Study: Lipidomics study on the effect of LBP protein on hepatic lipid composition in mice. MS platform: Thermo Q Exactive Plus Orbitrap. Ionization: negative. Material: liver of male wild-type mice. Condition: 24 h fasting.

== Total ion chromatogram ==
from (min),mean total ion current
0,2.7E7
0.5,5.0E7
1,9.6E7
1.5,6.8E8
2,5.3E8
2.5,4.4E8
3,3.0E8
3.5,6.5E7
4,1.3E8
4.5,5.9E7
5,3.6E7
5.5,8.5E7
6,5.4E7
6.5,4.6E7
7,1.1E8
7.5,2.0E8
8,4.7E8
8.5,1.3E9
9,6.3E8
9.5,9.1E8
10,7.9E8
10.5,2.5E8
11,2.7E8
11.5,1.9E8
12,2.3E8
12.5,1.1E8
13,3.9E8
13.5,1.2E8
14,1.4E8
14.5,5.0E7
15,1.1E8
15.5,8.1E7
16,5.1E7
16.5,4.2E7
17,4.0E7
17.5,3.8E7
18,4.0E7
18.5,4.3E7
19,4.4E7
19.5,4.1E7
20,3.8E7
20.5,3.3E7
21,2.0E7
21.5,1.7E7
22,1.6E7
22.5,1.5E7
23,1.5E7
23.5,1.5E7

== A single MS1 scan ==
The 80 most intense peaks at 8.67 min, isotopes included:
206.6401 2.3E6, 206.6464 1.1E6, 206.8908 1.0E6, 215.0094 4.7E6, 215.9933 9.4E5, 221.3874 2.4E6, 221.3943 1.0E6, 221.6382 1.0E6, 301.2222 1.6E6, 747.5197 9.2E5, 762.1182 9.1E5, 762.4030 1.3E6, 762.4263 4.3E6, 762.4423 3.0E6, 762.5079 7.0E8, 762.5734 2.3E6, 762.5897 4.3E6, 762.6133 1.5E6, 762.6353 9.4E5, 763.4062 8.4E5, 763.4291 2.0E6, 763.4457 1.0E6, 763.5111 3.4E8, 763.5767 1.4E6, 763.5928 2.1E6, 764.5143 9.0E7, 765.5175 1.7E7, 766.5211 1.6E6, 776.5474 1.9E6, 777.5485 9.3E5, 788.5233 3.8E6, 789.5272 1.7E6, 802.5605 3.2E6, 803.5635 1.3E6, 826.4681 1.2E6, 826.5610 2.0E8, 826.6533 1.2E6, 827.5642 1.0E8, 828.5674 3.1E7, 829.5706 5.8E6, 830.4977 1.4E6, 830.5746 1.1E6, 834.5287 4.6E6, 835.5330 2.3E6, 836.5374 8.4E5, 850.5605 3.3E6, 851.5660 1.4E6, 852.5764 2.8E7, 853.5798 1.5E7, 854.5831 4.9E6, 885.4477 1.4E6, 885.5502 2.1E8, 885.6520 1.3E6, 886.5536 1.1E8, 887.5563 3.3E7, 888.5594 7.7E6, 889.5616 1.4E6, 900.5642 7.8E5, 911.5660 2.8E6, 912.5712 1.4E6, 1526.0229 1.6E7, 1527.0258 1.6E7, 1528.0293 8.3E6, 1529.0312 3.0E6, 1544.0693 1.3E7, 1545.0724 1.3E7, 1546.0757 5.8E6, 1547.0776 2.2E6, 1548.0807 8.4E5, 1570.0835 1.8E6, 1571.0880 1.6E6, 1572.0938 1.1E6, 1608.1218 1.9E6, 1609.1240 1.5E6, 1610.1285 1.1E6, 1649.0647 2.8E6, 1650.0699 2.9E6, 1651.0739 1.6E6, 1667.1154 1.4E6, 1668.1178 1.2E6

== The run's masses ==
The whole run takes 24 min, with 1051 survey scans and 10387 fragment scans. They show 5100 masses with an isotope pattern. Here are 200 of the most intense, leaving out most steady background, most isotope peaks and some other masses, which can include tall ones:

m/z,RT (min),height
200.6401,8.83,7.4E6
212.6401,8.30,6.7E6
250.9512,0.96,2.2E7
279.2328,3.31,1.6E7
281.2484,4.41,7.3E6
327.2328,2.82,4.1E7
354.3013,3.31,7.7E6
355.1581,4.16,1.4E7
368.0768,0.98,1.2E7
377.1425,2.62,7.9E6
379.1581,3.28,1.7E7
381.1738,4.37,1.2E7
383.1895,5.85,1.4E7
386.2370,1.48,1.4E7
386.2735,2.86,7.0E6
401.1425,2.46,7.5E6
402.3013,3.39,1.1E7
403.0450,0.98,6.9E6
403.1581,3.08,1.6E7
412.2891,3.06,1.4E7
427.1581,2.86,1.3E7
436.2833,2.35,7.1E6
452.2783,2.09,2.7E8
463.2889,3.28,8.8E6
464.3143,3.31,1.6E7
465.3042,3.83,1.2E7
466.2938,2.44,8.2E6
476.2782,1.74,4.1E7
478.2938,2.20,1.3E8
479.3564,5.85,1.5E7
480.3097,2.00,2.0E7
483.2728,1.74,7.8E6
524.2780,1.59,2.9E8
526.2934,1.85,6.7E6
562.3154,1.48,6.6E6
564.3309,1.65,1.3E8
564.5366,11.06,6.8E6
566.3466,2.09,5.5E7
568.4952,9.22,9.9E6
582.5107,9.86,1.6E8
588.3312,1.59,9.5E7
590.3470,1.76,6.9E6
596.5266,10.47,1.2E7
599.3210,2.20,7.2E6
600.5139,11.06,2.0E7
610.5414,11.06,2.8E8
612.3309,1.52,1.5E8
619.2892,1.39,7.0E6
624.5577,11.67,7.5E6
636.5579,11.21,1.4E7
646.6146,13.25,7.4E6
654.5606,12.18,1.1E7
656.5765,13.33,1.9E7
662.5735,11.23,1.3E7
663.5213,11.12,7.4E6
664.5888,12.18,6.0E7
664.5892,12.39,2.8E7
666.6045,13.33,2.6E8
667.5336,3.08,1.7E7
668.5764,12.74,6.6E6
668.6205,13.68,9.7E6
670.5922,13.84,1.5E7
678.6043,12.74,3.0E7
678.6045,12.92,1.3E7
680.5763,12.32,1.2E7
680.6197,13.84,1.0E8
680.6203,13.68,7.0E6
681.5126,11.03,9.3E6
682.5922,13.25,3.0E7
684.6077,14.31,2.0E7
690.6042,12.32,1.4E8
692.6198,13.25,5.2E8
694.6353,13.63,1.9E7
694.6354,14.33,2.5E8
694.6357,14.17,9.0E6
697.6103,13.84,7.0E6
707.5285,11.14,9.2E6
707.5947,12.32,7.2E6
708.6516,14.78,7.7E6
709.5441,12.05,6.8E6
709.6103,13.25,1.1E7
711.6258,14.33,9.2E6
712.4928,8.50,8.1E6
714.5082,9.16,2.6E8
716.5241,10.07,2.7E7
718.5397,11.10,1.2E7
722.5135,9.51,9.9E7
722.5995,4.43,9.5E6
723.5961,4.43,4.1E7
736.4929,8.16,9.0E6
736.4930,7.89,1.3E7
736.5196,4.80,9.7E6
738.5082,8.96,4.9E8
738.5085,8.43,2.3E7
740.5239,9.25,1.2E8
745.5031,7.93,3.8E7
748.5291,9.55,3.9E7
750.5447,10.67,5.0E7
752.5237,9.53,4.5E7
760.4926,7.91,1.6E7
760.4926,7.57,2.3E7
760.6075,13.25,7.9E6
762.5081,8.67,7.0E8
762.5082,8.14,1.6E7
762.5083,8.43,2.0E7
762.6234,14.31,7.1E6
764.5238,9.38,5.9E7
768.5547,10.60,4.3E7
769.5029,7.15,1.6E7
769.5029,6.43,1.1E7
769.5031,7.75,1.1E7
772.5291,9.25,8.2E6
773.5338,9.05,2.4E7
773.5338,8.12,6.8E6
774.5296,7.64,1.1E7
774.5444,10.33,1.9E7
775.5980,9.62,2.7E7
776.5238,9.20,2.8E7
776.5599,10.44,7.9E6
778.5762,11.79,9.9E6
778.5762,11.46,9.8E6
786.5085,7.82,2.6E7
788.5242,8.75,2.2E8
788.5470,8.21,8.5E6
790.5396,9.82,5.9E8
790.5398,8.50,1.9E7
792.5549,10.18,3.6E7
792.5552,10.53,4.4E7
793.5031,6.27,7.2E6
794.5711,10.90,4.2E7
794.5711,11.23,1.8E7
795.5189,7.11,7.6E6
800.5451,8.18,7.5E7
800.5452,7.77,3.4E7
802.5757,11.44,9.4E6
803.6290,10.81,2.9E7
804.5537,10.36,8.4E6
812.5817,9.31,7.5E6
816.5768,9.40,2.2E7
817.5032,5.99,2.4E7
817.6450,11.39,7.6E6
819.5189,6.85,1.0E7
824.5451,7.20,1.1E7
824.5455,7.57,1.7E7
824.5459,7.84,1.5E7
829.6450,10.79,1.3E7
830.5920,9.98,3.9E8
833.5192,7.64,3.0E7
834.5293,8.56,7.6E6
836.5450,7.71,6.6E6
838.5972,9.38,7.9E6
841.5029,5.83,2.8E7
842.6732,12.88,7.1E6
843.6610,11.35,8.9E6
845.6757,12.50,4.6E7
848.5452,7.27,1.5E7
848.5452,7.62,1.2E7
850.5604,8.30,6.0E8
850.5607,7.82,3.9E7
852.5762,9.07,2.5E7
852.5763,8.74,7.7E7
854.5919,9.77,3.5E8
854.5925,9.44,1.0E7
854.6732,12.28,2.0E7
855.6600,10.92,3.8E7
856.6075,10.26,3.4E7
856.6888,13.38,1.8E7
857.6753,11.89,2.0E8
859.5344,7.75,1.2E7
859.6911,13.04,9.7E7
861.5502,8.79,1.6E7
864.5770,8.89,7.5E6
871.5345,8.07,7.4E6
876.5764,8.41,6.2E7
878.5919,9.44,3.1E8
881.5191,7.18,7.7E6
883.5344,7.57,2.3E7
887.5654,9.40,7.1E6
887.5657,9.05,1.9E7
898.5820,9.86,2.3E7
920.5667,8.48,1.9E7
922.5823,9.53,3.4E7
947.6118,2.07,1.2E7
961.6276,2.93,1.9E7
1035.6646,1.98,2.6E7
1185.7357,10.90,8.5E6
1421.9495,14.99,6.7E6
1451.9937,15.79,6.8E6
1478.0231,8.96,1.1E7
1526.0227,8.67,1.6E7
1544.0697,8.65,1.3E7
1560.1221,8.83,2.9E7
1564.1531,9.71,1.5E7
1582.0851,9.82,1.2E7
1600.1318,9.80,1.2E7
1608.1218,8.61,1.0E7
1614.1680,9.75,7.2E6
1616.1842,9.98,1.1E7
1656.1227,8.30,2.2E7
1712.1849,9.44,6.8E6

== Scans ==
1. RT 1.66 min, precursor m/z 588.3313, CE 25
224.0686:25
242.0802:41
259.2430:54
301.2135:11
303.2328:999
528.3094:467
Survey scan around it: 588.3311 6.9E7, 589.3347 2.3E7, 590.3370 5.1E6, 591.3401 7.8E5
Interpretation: [M+HCOO]- of LPC 20:4, C28H50NO7P (rule-based lipid annotation).
Peak formulas, by exact mass:
  242.0802: C7H17NO6P-
  259.2430: C19H31-
  303.2328: C20H31O2-
  528.3094: C27H47NO7P-

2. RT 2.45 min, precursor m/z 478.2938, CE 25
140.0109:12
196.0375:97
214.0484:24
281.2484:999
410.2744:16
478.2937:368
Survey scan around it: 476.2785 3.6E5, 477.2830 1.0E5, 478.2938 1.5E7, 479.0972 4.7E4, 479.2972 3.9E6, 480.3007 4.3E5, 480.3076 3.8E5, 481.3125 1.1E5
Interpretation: Level 3: LPE 18:1 | C23H46NO7P | [M-H]-.
Peak formulas, by exact mass:
  196.0375: C5H11NO5P-
  281.2484: C18H33O2-
  478.2937: C23H45NO7P- (precursor)

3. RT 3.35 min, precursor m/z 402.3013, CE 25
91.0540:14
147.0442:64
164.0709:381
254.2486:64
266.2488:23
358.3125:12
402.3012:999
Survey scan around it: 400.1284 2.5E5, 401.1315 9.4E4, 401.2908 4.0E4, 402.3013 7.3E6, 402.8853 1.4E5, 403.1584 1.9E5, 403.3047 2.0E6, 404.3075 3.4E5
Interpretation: [M-H]- of C25H41NO3: Phe-C16:0, CCCCCCCCCCCCCCCC(=O)NC(Cc1ccccc1)C(=O)O, or an isomer much like it. Confidence 0.95. Likely class: Carboxylic acids and derivatives.
Peak formulas, by exact mass:
  147.0442: C9H7O2-
  164.0709: C9H10NO2-
  254.2486: C16H32NO-
  266.2488: C17H32NO-
  402.3012: C25H40NO3- (precursor)

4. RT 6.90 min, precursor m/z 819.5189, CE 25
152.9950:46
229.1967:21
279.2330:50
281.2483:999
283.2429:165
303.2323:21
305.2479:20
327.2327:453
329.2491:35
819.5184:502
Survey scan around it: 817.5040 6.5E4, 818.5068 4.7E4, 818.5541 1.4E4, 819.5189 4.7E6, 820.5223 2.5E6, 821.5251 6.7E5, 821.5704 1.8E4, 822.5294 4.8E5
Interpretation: PG 18:1_22:6, C46H77O10P, [M-H]-; phosphatidylglycerol (or its isomer BMP) by its class-specific fragments. Double-bond positions are not determined.
Peak formulas, by exact mass:
  152.9950: C3H6O5P-
  279.2330: C18H31O2-
  281.2483: C18H33O2-
  283.2429: C21H31-
  327.2327: C22H31O2-
  819.5184: C46H76O10P- (precursor)

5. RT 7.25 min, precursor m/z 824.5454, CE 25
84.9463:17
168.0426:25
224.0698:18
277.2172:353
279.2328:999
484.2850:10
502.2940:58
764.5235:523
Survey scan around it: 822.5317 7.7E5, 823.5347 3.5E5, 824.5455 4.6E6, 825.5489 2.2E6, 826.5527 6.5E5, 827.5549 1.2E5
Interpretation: Lipid: PC 18:2_18:3 (C44H78NO8P, [M+HCOO]-).
Peak formulas, by exact mass:
  277.2172: C18H29O2-
  279.2328: C18H31O2-
  502.2940: C25H45NO7P-
  764.5235: C43H75NO8P-

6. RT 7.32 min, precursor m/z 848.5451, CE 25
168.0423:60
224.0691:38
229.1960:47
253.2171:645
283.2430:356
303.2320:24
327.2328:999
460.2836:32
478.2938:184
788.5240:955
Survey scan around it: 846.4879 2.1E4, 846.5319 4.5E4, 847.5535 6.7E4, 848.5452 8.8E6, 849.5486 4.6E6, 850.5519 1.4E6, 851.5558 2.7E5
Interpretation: phosphatidylcholine; PC 16:1_22:6; C46H78NO8P; [M+HCOO]-.
Peak formulas, by exact mass:
  168.0423: C4H11NO4P-
  229.1960: C17H25-
  253.2171: C16H29O2-
  283.2430: C21H31-
  327.2328: C22H31O2-
  478.2938: C23H45NO7P-
  788.5240: C45H75NO8P-

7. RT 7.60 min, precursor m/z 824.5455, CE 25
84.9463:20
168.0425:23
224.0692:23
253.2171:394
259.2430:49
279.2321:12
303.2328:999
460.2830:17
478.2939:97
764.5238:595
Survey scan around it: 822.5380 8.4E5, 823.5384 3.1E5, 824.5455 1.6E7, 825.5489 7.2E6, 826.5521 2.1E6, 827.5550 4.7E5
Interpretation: PC 16:1_20:4, C44H78NO8P, [M+HCOO]-; phosphatidylcholine by its class-specific fragments.
Peak formulas, by exact mass:
  253.2171: C16H29O2-
  259.2430: C19H31-
  303.2328: C20H31O2-
  478.2939: C23H45NO7P-
  764.5238: C43H75NO8P-

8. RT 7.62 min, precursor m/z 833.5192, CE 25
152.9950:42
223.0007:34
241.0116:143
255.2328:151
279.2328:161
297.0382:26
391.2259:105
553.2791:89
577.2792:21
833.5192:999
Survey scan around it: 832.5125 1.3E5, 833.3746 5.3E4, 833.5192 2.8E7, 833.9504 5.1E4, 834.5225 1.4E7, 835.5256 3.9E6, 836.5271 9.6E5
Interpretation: phosphatidylinositol; PI 16:0_18:2; C43H79O13P; [M-H]-. Double-bond positions are not determined.
Peak formulas, by exact mass:
  152.9950: C3H6O5P-
  223.0007: C6H8O7P-
  241.0116: C6H10O8P-
  255.2328: C16H31O2-
  279.2328: C18H31O2-
  297.0382: C9H14O9P-
  391.2259: C19H36O6P-
  553.2791: C25H46O11P-
  577.2792: C27H46O11P-
  833.5192: C43H78O13P- (precursor)

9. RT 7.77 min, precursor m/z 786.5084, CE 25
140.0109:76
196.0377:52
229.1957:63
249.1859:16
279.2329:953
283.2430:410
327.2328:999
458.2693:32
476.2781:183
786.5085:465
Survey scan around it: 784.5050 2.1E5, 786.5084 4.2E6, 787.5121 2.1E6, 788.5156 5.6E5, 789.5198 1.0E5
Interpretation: phosphatidylethanolamine; PE 18:2_22:6; C45H74NO8P; [M-H]-.
Peak formulas, by exact mass:
  140.0109: C2H7NO4P-
  196.0377: C5H11NO5P-
  229.1957: C17H25-
  279.2329: C18H31O2-
  283.2430: C21H31-
  327.2328: C22H31O2-
  476.2781: C23H43NO7P-
  786.5085: C45H73NO8P- (precursor)

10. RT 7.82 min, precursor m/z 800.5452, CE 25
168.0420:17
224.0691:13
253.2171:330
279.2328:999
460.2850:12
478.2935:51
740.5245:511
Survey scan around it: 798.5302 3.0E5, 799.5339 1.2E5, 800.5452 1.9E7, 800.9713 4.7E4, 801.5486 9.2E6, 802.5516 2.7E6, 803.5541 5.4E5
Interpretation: Lipid: PC 16:1_18:2 (C42H78NO8P, [M+HCOO]-).
Peak formulas, by exact mass:
  253.2171: C16H29O2-
  279.2328: C18H31O2-
  478.2935: C23H45NO7P-
  740.5245: C41H75NO8P-

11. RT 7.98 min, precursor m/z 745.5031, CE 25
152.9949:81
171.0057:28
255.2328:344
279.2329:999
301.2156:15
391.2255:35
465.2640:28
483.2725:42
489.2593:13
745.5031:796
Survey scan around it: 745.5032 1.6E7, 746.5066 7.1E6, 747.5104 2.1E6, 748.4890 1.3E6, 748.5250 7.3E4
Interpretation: [M-H]- of PG 16:0_18:2, C40H75O10P (rule-based lipid annotation).
Peak formulas, by exact mass:
  152.9949: C3H6O5P-
  255.2328: C16H31O2-
  279.2329: C18H31O2-
  483.2725: C22H44O9P-
  745.5031: C40H74O10P- (precursor)

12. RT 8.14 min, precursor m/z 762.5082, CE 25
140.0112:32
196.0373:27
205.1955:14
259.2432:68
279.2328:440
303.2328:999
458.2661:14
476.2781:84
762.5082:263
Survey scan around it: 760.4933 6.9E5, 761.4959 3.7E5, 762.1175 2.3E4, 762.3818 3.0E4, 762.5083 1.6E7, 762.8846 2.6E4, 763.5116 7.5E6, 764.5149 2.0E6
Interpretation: Level 3: PE 18:2_20:4 | C43H74NO8P | [M-H]-.
Peak formulas, by exact mass:
  259.2432: C19H31-
  279.2328: C18H31O2-
  303.2328: C20H31O2-
  476.2781: C23H43NO7P-
  762.5082: C43H73NO8P- (precursor)

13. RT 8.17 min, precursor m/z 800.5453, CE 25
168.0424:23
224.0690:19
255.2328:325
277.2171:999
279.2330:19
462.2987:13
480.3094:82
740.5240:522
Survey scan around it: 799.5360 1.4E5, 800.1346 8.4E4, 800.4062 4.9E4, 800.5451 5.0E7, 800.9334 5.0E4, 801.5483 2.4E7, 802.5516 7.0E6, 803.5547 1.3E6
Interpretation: Level 3: PC 16:0_18:3 | C42H78NO8P | [M+HCOO]-.
Peak formulas, by exact mass:
  255.2328: C16H31O2-
  277.2171: C18H29O2-
  480.3094: C23H47NO7P-
  740.5240: C41H75NO8P-

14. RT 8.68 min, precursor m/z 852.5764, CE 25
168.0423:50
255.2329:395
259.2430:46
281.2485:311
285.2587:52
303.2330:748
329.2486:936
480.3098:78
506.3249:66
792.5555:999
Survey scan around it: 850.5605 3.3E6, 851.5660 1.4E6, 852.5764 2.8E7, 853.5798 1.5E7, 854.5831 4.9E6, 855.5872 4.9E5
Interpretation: Level 3: PC 38:5 | C46H82NO8P | [M+HCOO]-.
Peak formulas, by exact mass:
  168.0423: C4H11NO4P-
  255.2329: C16H31O2-
  259.2430: C19H31-
  281.2485: C18H33O2-
  285.2587: C21H33-
  303.2330: C20H31O2-
  329.2486: C22H33O2-
  480.3098: C23H47NO7P-
  506.3249: C25H49NO7P-
  792.5555: C45H79NO8P-

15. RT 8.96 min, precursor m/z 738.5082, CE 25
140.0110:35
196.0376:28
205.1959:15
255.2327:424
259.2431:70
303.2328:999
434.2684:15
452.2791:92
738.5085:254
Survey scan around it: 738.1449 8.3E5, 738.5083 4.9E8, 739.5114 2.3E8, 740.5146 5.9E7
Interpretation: phosphatidylethanolamine; PE 16:0_20:4; C41H74NO8P; [M-H]-.
Peak formulas, by exact mass:
  255.2327: C16H31O2-
  259.2431: C19H31-
  303.2328: C20H31O2-
  452.2791: C21H43NO7P-
  738.5085: C41H73NO8P- (precursor)

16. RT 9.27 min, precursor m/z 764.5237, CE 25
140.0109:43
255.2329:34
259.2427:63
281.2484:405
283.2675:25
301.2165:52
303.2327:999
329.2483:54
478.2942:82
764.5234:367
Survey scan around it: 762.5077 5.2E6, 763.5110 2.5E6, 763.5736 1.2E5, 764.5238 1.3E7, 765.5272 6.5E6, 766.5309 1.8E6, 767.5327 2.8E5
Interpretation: The fragments point to phosphatidylethanolamine: PE 18:1_20:4, C43H76NO8P, [M-H]-.
Peak formulas, by exact mass:
  140.0109: C2H7NO4P-
  259.2427: C19H31-
  281.2484: C18H33O2-
  301.2165: C20H29O2-
  303.2327: C20H31O2-
  329.2483: C22H33O2-
  478.2942: C23H45NO7P-
  764.5234: C43H75NO8P- (precursor)

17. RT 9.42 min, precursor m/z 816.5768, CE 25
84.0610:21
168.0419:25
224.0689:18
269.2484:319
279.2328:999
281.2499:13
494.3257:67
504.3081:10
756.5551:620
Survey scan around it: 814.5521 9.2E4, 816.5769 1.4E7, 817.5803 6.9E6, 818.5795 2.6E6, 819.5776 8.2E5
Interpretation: Level 3: PC 17:0_18:2 | C43H82NO8P | [M+HCOO]-.
Peak formulas, by exact mass:
  269.2484: C17H33O2-
  279.2328: C18H31O2-
  494.3257: C24H49NO7P-
  756.5551: C42H79NO8P-

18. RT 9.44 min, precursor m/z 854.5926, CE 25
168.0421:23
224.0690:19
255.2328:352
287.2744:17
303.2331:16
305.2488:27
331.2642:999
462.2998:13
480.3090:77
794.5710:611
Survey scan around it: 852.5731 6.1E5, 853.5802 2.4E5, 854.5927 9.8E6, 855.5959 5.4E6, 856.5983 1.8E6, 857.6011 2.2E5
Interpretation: Lipid: PC 16:0_22:4 (C46H84NO8P, [M+HCOO]-).
Peak formulas, by exact mass:
  255.2328: C16H31O2-
  331.2642: C22H35O2-
  480.3090: C23H47NO7P-
  794.5710: C45H81NO8P-

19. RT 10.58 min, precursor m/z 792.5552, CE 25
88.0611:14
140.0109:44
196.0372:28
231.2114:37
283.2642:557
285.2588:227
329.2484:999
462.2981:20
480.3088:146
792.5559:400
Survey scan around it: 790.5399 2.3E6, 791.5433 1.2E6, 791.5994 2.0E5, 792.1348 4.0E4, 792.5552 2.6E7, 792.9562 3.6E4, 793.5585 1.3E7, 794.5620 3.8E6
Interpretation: Level 3: PE 18:0_22:5 | C45H80NO8P | [M-H]-.
Peak formulas, by exact mass:
  140.0109: C2H7NO4P-
  283.2642: C18H35O2-
  285.2588: C21H33-
  329.2484: C22H33O2-
  480.3088: C23H47NO7P-
  792.5559: C45H79NO8P- (precursor)

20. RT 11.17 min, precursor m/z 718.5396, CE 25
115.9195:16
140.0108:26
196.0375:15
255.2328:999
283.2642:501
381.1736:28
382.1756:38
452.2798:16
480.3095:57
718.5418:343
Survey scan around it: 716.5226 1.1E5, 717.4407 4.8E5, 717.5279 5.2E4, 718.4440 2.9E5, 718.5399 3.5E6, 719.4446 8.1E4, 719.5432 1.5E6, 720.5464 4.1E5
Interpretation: phosphatidylethanolamine; PE 16:0_18:0; C39H78NO8P; [M-H]-. Branching and the place of the chain on the backbone are not determined.
Peak formulas, by exact mass:
  255.2328: C16H31O2-
  283.2642: C18H35O2-
  480.3095: C23H47NO7P-
  718.5418: C39H77NO8P- (precursor)

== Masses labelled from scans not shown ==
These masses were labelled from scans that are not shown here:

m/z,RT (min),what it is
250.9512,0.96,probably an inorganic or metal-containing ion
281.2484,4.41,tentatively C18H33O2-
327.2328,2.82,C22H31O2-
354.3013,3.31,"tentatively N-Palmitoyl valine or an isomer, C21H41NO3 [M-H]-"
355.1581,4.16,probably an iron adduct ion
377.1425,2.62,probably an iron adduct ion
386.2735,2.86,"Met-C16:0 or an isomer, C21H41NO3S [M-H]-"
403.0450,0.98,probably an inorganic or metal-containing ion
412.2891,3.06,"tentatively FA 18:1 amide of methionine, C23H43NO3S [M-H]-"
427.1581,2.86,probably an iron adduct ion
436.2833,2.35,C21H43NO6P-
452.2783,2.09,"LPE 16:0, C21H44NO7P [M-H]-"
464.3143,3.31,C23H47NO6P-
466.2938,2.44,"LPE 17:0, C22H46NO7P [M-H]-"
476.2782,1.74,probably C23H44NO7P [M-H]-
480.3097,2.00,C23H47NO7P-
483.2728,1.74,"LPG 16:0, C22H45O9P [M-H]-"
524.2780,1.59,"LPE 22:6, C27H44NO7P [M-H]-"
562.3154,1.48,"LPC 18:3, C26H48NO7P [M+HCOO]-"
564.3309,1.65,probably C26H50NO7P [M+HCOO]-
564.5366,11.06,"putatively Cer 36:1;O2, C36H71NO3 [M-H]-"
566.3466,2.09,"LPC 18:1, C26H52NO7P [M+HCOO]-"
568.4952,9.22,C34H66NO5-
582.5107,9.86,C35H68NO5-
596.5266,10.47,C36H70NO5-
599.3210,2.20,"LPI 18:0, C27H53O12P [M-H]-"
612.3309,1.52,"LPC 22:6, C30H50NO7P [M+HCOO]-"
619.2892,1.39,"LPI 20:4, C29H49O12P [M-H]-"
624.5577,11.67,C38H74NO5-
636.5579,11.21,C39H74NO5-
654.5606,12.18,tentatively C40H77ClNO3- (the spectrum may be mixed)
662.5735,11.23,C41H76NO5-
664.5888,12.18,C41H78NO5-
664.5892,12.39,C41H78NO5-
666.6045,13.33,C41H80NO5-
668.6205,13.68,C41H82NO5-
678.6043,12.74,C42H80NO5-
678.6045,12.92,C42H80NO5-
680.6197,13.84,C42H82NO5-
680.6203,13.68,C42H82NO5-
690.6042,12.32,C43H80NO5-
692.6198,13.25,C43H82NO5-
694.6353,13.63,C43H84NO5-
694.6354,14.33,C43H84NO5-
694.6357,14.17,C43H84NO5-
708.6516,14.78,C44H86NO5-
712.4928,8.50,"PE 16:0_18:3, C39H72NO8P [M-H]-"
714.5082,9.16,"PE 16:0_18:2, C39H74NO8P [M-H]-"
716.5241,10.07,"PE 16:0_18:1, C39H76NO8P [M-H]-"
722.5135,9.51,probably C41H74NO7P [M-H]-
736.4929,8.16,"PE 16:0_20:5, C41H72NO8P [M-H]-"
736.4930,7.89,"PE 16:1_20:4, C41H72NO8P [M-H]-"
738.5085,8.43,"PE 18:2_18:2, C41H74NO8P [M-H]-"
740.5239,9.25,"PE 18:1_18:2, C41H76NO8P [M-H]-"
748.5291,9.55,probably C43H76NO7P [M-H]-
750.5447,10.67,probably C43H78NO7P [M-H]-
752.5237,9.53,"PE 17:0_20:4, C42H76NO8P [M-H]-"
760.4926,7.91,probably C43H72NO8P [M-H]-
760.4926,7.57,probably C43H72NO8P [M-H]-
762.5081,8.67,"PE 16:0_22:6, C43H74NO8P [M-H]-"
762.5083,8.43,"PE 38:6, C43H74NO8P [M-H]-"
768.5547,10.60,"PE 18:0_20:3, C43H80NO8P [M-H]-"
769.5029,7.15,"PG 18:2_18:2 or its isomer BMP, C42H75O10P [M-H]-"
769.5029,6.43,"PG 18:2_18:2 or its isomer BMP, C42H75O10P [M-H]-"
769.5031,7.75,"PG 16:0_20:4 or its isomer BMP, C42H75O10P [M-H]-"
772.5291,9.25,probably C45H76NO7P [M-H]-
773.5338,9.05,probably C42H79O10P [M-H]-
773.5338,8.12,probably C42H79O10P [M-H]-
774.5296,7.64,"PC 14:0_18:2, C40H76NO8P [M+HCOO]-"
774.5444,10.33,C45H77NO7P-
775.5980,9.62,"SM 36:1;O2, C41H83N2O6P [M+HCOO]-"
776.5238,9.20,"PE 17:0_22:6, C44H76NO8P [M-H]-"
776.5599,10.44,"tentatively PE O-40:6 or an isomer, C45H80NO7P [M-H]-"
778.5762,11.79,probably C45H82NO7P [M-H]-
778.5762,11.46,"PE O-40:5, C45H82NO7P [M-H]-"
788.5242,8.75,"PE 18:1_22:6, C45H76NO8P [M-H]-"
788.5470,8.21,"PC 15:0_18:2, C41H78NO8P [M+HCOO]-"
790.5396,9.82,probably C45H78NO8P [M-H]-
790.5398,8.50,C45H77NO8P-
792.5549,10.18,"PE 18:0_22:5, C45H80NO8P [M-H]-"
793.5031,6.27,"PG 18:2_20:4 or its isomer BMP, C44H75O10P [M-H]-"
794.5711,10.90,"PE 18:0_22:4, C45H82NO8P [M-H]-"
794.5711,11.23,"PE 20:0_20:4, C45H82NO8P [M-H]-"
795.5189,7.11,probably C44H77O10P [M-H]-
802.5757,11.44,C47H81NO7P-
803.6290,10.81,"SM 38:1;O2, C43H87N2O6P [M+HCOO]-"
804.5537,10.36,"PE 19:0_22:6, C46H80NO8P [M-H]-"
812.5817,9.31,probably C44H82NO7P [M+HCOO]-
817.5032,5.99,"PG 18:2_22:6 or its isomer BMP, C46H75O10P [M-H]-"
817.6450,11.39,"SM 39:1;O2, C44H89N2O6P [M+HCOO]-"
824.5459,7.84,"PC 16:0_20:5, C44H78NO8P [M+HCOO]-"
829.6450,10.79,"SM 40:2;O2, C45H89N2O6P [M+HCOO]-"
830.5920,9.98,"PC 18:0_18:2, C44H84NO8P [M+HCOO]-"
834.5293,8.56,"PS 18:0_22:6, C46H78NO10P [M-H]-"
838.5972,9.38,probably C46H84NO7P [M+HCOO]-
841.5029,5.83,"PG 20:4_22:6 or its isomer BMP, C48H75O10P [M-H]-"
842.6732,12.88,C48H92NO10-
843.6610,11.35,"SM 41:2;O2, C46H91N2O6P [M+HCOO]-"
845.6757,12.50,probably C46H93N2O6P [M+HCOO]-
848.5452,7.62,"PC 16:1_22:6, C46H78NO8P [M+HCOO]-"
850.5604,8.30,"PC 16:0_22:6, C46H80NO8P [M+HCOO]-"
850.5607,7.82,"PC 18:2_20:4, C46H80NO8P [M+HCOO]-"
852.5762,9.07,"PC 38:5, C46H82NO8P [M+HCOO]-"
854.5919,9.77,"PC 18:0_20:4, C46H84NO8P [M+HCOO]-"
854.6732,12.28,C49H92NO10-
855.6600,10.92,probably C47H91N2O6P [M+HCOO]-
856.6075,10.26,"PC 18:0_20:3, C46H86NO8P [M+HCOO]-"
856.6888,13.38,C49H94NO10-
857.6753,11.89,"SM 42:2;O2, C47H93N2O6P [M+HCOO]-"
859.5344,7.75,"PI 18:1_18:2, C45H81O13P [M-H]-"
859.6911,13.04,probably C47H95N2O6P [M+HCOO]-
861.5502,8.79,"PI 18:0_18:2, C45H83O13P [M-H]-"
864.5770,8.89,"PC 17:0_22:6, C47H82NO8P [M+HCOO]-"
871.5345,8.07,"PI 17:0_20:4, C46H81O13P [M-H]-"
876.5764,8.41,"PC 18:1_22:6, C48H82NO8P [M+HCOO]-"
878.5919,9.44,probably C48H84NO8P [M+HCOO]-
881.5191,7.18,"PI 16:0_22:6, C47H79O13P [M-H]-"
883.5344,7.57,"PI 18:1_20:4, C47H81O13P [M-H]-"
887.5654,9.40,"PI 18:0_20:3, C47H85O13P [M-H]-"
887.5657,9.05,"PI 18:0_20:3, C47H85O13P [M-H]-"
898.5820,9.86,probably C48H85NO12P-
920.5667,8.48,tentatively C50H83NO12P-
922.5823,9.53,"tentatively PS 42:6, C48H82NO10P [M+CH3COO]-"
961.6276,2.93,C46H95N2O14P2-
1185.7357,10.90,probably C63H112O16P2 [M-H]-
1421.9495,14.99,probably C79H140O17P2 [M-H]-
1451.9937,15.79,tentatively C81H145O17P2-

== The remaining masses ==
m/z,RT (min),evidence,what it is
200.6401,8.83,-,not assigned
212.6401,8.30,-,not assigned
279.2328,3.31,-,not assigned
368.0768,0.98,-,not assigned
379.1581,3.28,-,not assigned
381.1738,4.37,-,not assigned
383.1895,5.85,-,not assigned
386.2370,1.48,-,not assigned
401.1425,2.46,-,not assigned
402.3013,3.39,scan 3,"Phe-C16:0 or an isomer, C25H41NO3 [M-H]-"
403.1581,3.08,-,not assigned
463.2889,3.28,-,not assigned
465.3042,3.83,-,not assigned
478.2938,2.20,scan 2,"LPE 18:1, C23H46NO7P [M-H]-"
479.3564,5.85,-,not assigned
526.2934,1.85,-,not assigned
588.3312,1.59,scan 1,"LPC 20:4, C28H50NO7P [M+HCOO]-"
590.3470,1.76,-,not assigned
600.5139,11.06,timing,probably [M+Cl]- of the molecule that gives 564.5366 (putatively Cer 36:1;O2)
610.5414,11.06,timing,probably [M+HCOO]- of the molecule that gives 564.5366 (putatively Cer 36:1;O2)
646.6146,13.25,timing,probably [M-H]- of the molecule that gives 692.6198 (C42H81NO3)
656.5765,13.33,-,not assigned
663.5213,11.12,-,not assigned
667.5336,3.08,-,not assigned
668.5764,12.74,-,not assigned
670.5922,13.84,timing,probably [M+Cl]- of the molecule that gives 680.6197 (C41H81NO3)
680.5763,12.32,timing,probably [M+Cl]- of the molecule that gives 690.6042 (C42H79NO3)
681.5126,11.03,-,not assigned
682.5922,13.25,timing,probably [M+Cl]- of the molecule that gives 692.6198 (C42H81NO3)
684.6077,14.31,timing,probably [M+Cl]- of the molecule that gives 694.6354 (C42H83NO3)
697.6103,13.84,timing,probably [M+NO3]- of the molecule that gives 680.6197 (C41H81NO3)
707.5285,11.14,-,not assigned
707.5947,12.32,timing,probably [M+NO3]- of the molecule that gives 690.6042 (C42H79NO3)
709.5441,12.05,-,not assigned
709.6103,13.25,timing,probably [M+NO3]- of the molecule that gives 692.6198 (C42H81NO3)
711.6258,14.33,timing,probably [M+NO3]- of the molecule that gives 694.6354 (C42H83NO3)
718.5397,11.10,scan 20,"PE 16:0_18:0, C39H78NO8P [M-H]-"
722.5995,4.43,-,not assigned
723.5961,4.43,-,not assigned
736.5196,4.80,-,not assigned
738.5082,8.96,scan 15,"PE 16:0_20:4, C41H74NO8P [M-H]-"
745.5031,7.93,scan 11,"PG 16:0_18:2 or its isomer BMP, C40H75O10P [M-H]-"
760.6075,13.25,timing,probably [M+HCOO+HCOONa]- of the molecule that gives 692.6198 (C42H81NO3)
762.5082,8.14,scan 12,"PE 18:2_20:4, C43H74NO8P [M-H]-"
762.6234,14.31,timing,probably [M+HCOO+HCOONa]- of the molecule that gives 694.6354 (C42H83NO3)
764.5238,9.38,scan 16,"PE 18:1_20:4, C43H76NO8P [M-H]-"
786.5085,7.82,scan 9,"PE 18:2_22:6, C45H74NO8P [M-H]-"
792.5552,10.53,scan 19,"PE 18:0_22:5, C45H80NO8P [M-H]-"
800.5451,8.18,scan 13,"PC 16:0_18:3, C42H78NO8P [M+HCOO]-"
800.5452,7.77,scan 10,"PC 16:1_18:2, C42H78NO8P [M+HCOO]-"
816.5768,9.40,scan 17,"PC 17:0_18:2, C43H82NO8P [M+HCOO]-"
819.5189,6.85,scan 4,"PG 18:1_22:6 or its isomer BMP, C46H77O10P [M-H]-"
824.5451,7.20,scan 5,"PC 18:2_18:3, C44H78NO8P [M+HCOO]-"
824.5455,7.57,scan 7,"PC 16:1_20:4, C44H78NO8P [M+HCOO]-"
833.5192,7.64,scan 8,"PI 16:0_18:2, C43H79O13P [M-H]-"
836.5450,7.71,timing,probably [M-H+CH3COONa]- of the molecule that gives 800.5452 (PC 16:1_18:2)
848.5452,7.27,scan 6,"PC 16:1_22:6, C46H78NO8P [M+HCOO]-"
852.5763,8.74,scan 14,"PC 38:5, C46H82NO8P [M+HCOO]-"
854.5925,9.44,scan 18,"PC 16:0_22:4, C46H84NO8P [M+HCOO]-"
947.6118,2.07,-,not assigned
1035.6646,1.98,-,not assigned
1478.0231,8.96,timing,probably [2M-H]- of the molecule that gives 738.5082 (PE 16:0_20:4)
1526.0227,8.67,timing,probably [2M-H]- of the molecule that gives 762.5081 (PE 16:0_22:6)
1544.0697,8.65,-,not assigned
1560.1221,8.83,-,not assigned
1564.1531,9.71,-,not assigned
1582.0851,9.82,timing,probably [2M-H]- of the molecule that gives 790.5396 (C45H78NO8P)
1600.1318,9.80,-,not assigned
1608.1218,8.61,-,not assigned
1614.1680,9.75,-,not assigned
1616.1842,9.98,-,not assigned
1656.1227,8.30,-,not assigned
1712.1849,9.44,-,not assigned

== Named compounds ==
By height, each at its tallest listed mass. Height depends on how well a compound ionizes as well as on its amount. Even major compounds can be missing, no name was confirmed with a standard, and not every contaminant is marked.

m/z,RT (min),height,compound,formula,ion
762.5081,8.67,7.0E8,PE 16:0_22:6,C43H74NO8P,[M-H]-
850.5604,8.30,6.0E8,PC 16:0_22:6,C46H80NO8P,[M+HCOO]-
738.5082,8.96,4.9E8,PE 16:0_20:4,C41H74NO8P,[M-H]-
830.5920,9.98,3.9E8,PC 18:0_18:2,C44H84NO8P,[M+HCOO]-
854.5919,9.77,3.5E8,PC 18:0_20:4,C46H84NO8P,[M+HCOO]-
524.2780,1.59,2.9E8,LPE 22:6,C27H44NO7P,[M-H]-
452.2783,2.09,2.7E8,LPE 16:0,C21H44NO7P,[M-H]-
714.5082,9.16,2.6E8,PE 16:0_18:2,C39H74NO8P,[M-H]-
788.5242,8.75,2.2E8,PE 18:1_22:6,C45H76NO8P,[M-H]-
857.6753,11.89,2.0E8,SM 42:2;O2,C47H93N2O6P,[M+HCOO]-
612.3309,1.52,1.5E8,LPC 22:6,C30H50NO7P,[M+HCOO]-
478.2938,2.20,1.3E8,LPE 18:1,C23H46NO7P,[M-H]-
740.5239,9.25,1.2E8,PE 18:1_18:2,C41H76NO8P,[M-H]-
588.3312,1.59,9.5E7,LPC 20:4,C28H50NO7P,[M+HCOO]-
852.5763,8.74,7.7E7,PC 38:5,C46H82NO8P,[M+HCOO]-
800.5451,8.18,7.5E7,PC 16:0_18:3,C42H78NO8P,[M+HCOO]-
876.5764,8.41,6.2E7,PC 18:1_22:6,C48H82NO8P,[M+HCOO]-
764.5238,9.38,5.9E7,PE 18:1_20:4,C43H76NO8P,[M-H]-
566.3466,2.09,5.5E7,LPC 18:1,C26H52NO7P,[M+HCOO]-
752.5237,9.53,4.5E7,PE 17:0_20:4,C42H76NO8P,[M-H]-
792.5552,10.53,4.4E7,PE 18:0_22:5,C45H80NO8P,[M-H]-
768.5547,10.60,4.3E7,PE 18:0_20:3,C43H80NO8P,[M-H]-
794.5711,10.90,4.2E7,PE 18:0_22:4,C45H82NO8P,[M-H]-
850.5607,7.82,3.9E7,PC 18:2_20:4,C46H80NO8P,[M+HCOO]-
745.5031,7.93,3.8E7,PG 16:0_18:2 or its isomer BMP,C40H75O10P,[M-H]-
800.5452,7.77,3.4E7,PC 16:1_18:2,C42H78NO8P,[M+HCOO]-
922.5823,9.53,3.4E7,tentatively PS 42:6,C48H82NO10P,[M+CH3COO]-
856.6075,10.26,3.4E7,PC 18:0_20:3,C46H86NO8P,[M+HCOO]-
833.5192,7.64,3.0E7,PI 16:0_18:2,C43H79O13P,[M-H]-
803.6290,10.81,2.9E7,SM 38:1;O2,C43H87N2O6P,[M+HCOO]-
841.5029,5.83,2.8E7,PG 20:4_22:6 or its isomer BMP,C48H75O10P,[M-H]-
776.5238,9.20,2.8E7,PE 17:0_22:6,C44H76NO8P,[M-H]-
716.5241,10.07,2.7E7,PE 16:0_18:1,C39H76NO8P,[M-H]-
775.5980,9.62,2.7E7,SM 36:1;O2,C41H83N2O6P,[M+HCOO]-
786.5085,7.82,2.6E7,PE 18:2_22:6,C45H74NO8P,[M-H]-
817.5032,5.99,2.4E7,PG 18:2_22:6 or its isomer BMP,C46H75O10P,[M-H]-
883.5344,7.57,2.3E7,PI 18:1_20:4,C47H81O13P,[M-H]-
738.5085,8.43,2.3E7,PE 18:2_18:2,C41H74NO8P,[M-H]-
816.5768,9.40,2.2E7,PC 17:0_18:2,C43H82NO8P,[M+HCOO]-
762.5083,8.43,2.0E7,PE 38:6,C43H74NO8P,[M-H]-
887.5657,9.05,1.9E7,PI 18:0_20:3,C47H85O13P,[M-H]-
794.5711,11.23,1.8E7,PE 20:0_20:4,C45H82NO8P,[M-H]-
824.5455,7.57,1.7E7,PC 16:1_20:4,C44H78NO8P,[M+HCOO]-
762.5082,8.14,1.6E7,PE 18:2_20:4,C43H74NO8P,[M-H]-
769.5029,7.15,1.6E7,PG 18:2_18:2 or its isomer BMP,C42H75O10P,[M-H]-
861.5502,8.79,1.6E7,PI 18:0_18:2,C45H83O13P,[M-H]-
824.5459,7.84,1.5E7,PC 16:0_20:5,C44H78NO8P,[M+HCOO]-
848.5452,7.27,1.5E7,PC 16:1_22:6,C46H78NO8P,[M+HCOO]-
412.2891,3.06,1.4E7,tentatively FA 18:1 amide of methionine,C23H43NO3S,[M-H]-
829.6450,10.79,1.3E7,SM 40:2;O2,C45H89N2O6P,[M+HCOO]-
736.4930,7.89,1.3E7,PE 16:1_20:4,C41H72NO8P,[M-H]-
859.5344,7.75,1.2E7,PI 18:1_18:2,C45H81O13P,[M-H]-
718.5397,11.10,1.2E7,PE 16:0_18:0,C39H78NO8P,[M-H]-
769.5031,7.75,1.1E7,PG 16:0_20:4 or its isomer BMP,C42H75O10P,[M-H]-
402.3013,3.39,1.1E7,Phe-C16:0 or an isomer,C25H41NO3,[M-H]-
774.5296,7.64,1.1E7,PC 14:0_18:2,C40H76NO8P,[M+HCOO]-
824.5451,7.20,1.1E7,PC 18:2_18:3,C44H78NO8P,[M+HCOO]-
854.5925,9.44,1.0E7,PC 16:0_22:4,C46H84NO8P,[M+HCOO]-
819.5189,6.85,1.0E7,PG 18:1_22:6 or its isomer BMP,C46H77O10P,[M-H]-
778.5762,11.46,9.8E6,PE O-40:5,C45H82NO7P,[M-H]-
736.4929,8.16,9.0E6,PE 16:0_20:5,C41H72NO8P,[M-H]-
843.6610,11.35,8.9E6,SM 41:2;O2,C46H91N2O6P,[M+HCOO]-
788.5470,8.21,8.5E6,PC 15:0_18:2,C41H78NO8P,[M+HCOO]-
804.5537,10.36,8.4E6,PE 19:0_22:6,C46H80NO8P,[M-H]-
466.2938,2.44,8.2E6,LPE 17:0,C22H46NO7P,[M-H]-
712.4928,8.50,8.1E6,PE 16:0_18:3,C39H72NO8P,[M-H]-
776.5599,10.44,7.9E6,tentatively PE O-40:6 or an isomer,C45H80NO7P,[M-H]-
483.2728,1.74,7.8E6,LPG 16:0,C22H45O9P,[M-H]-
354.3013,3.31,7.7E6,tentatively N-Palmitoyl valine or an isomer,C21H41NO3,[M-H]-
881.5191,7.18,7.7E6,PI 16:0_22:6,C47H79O13P,[M-H]-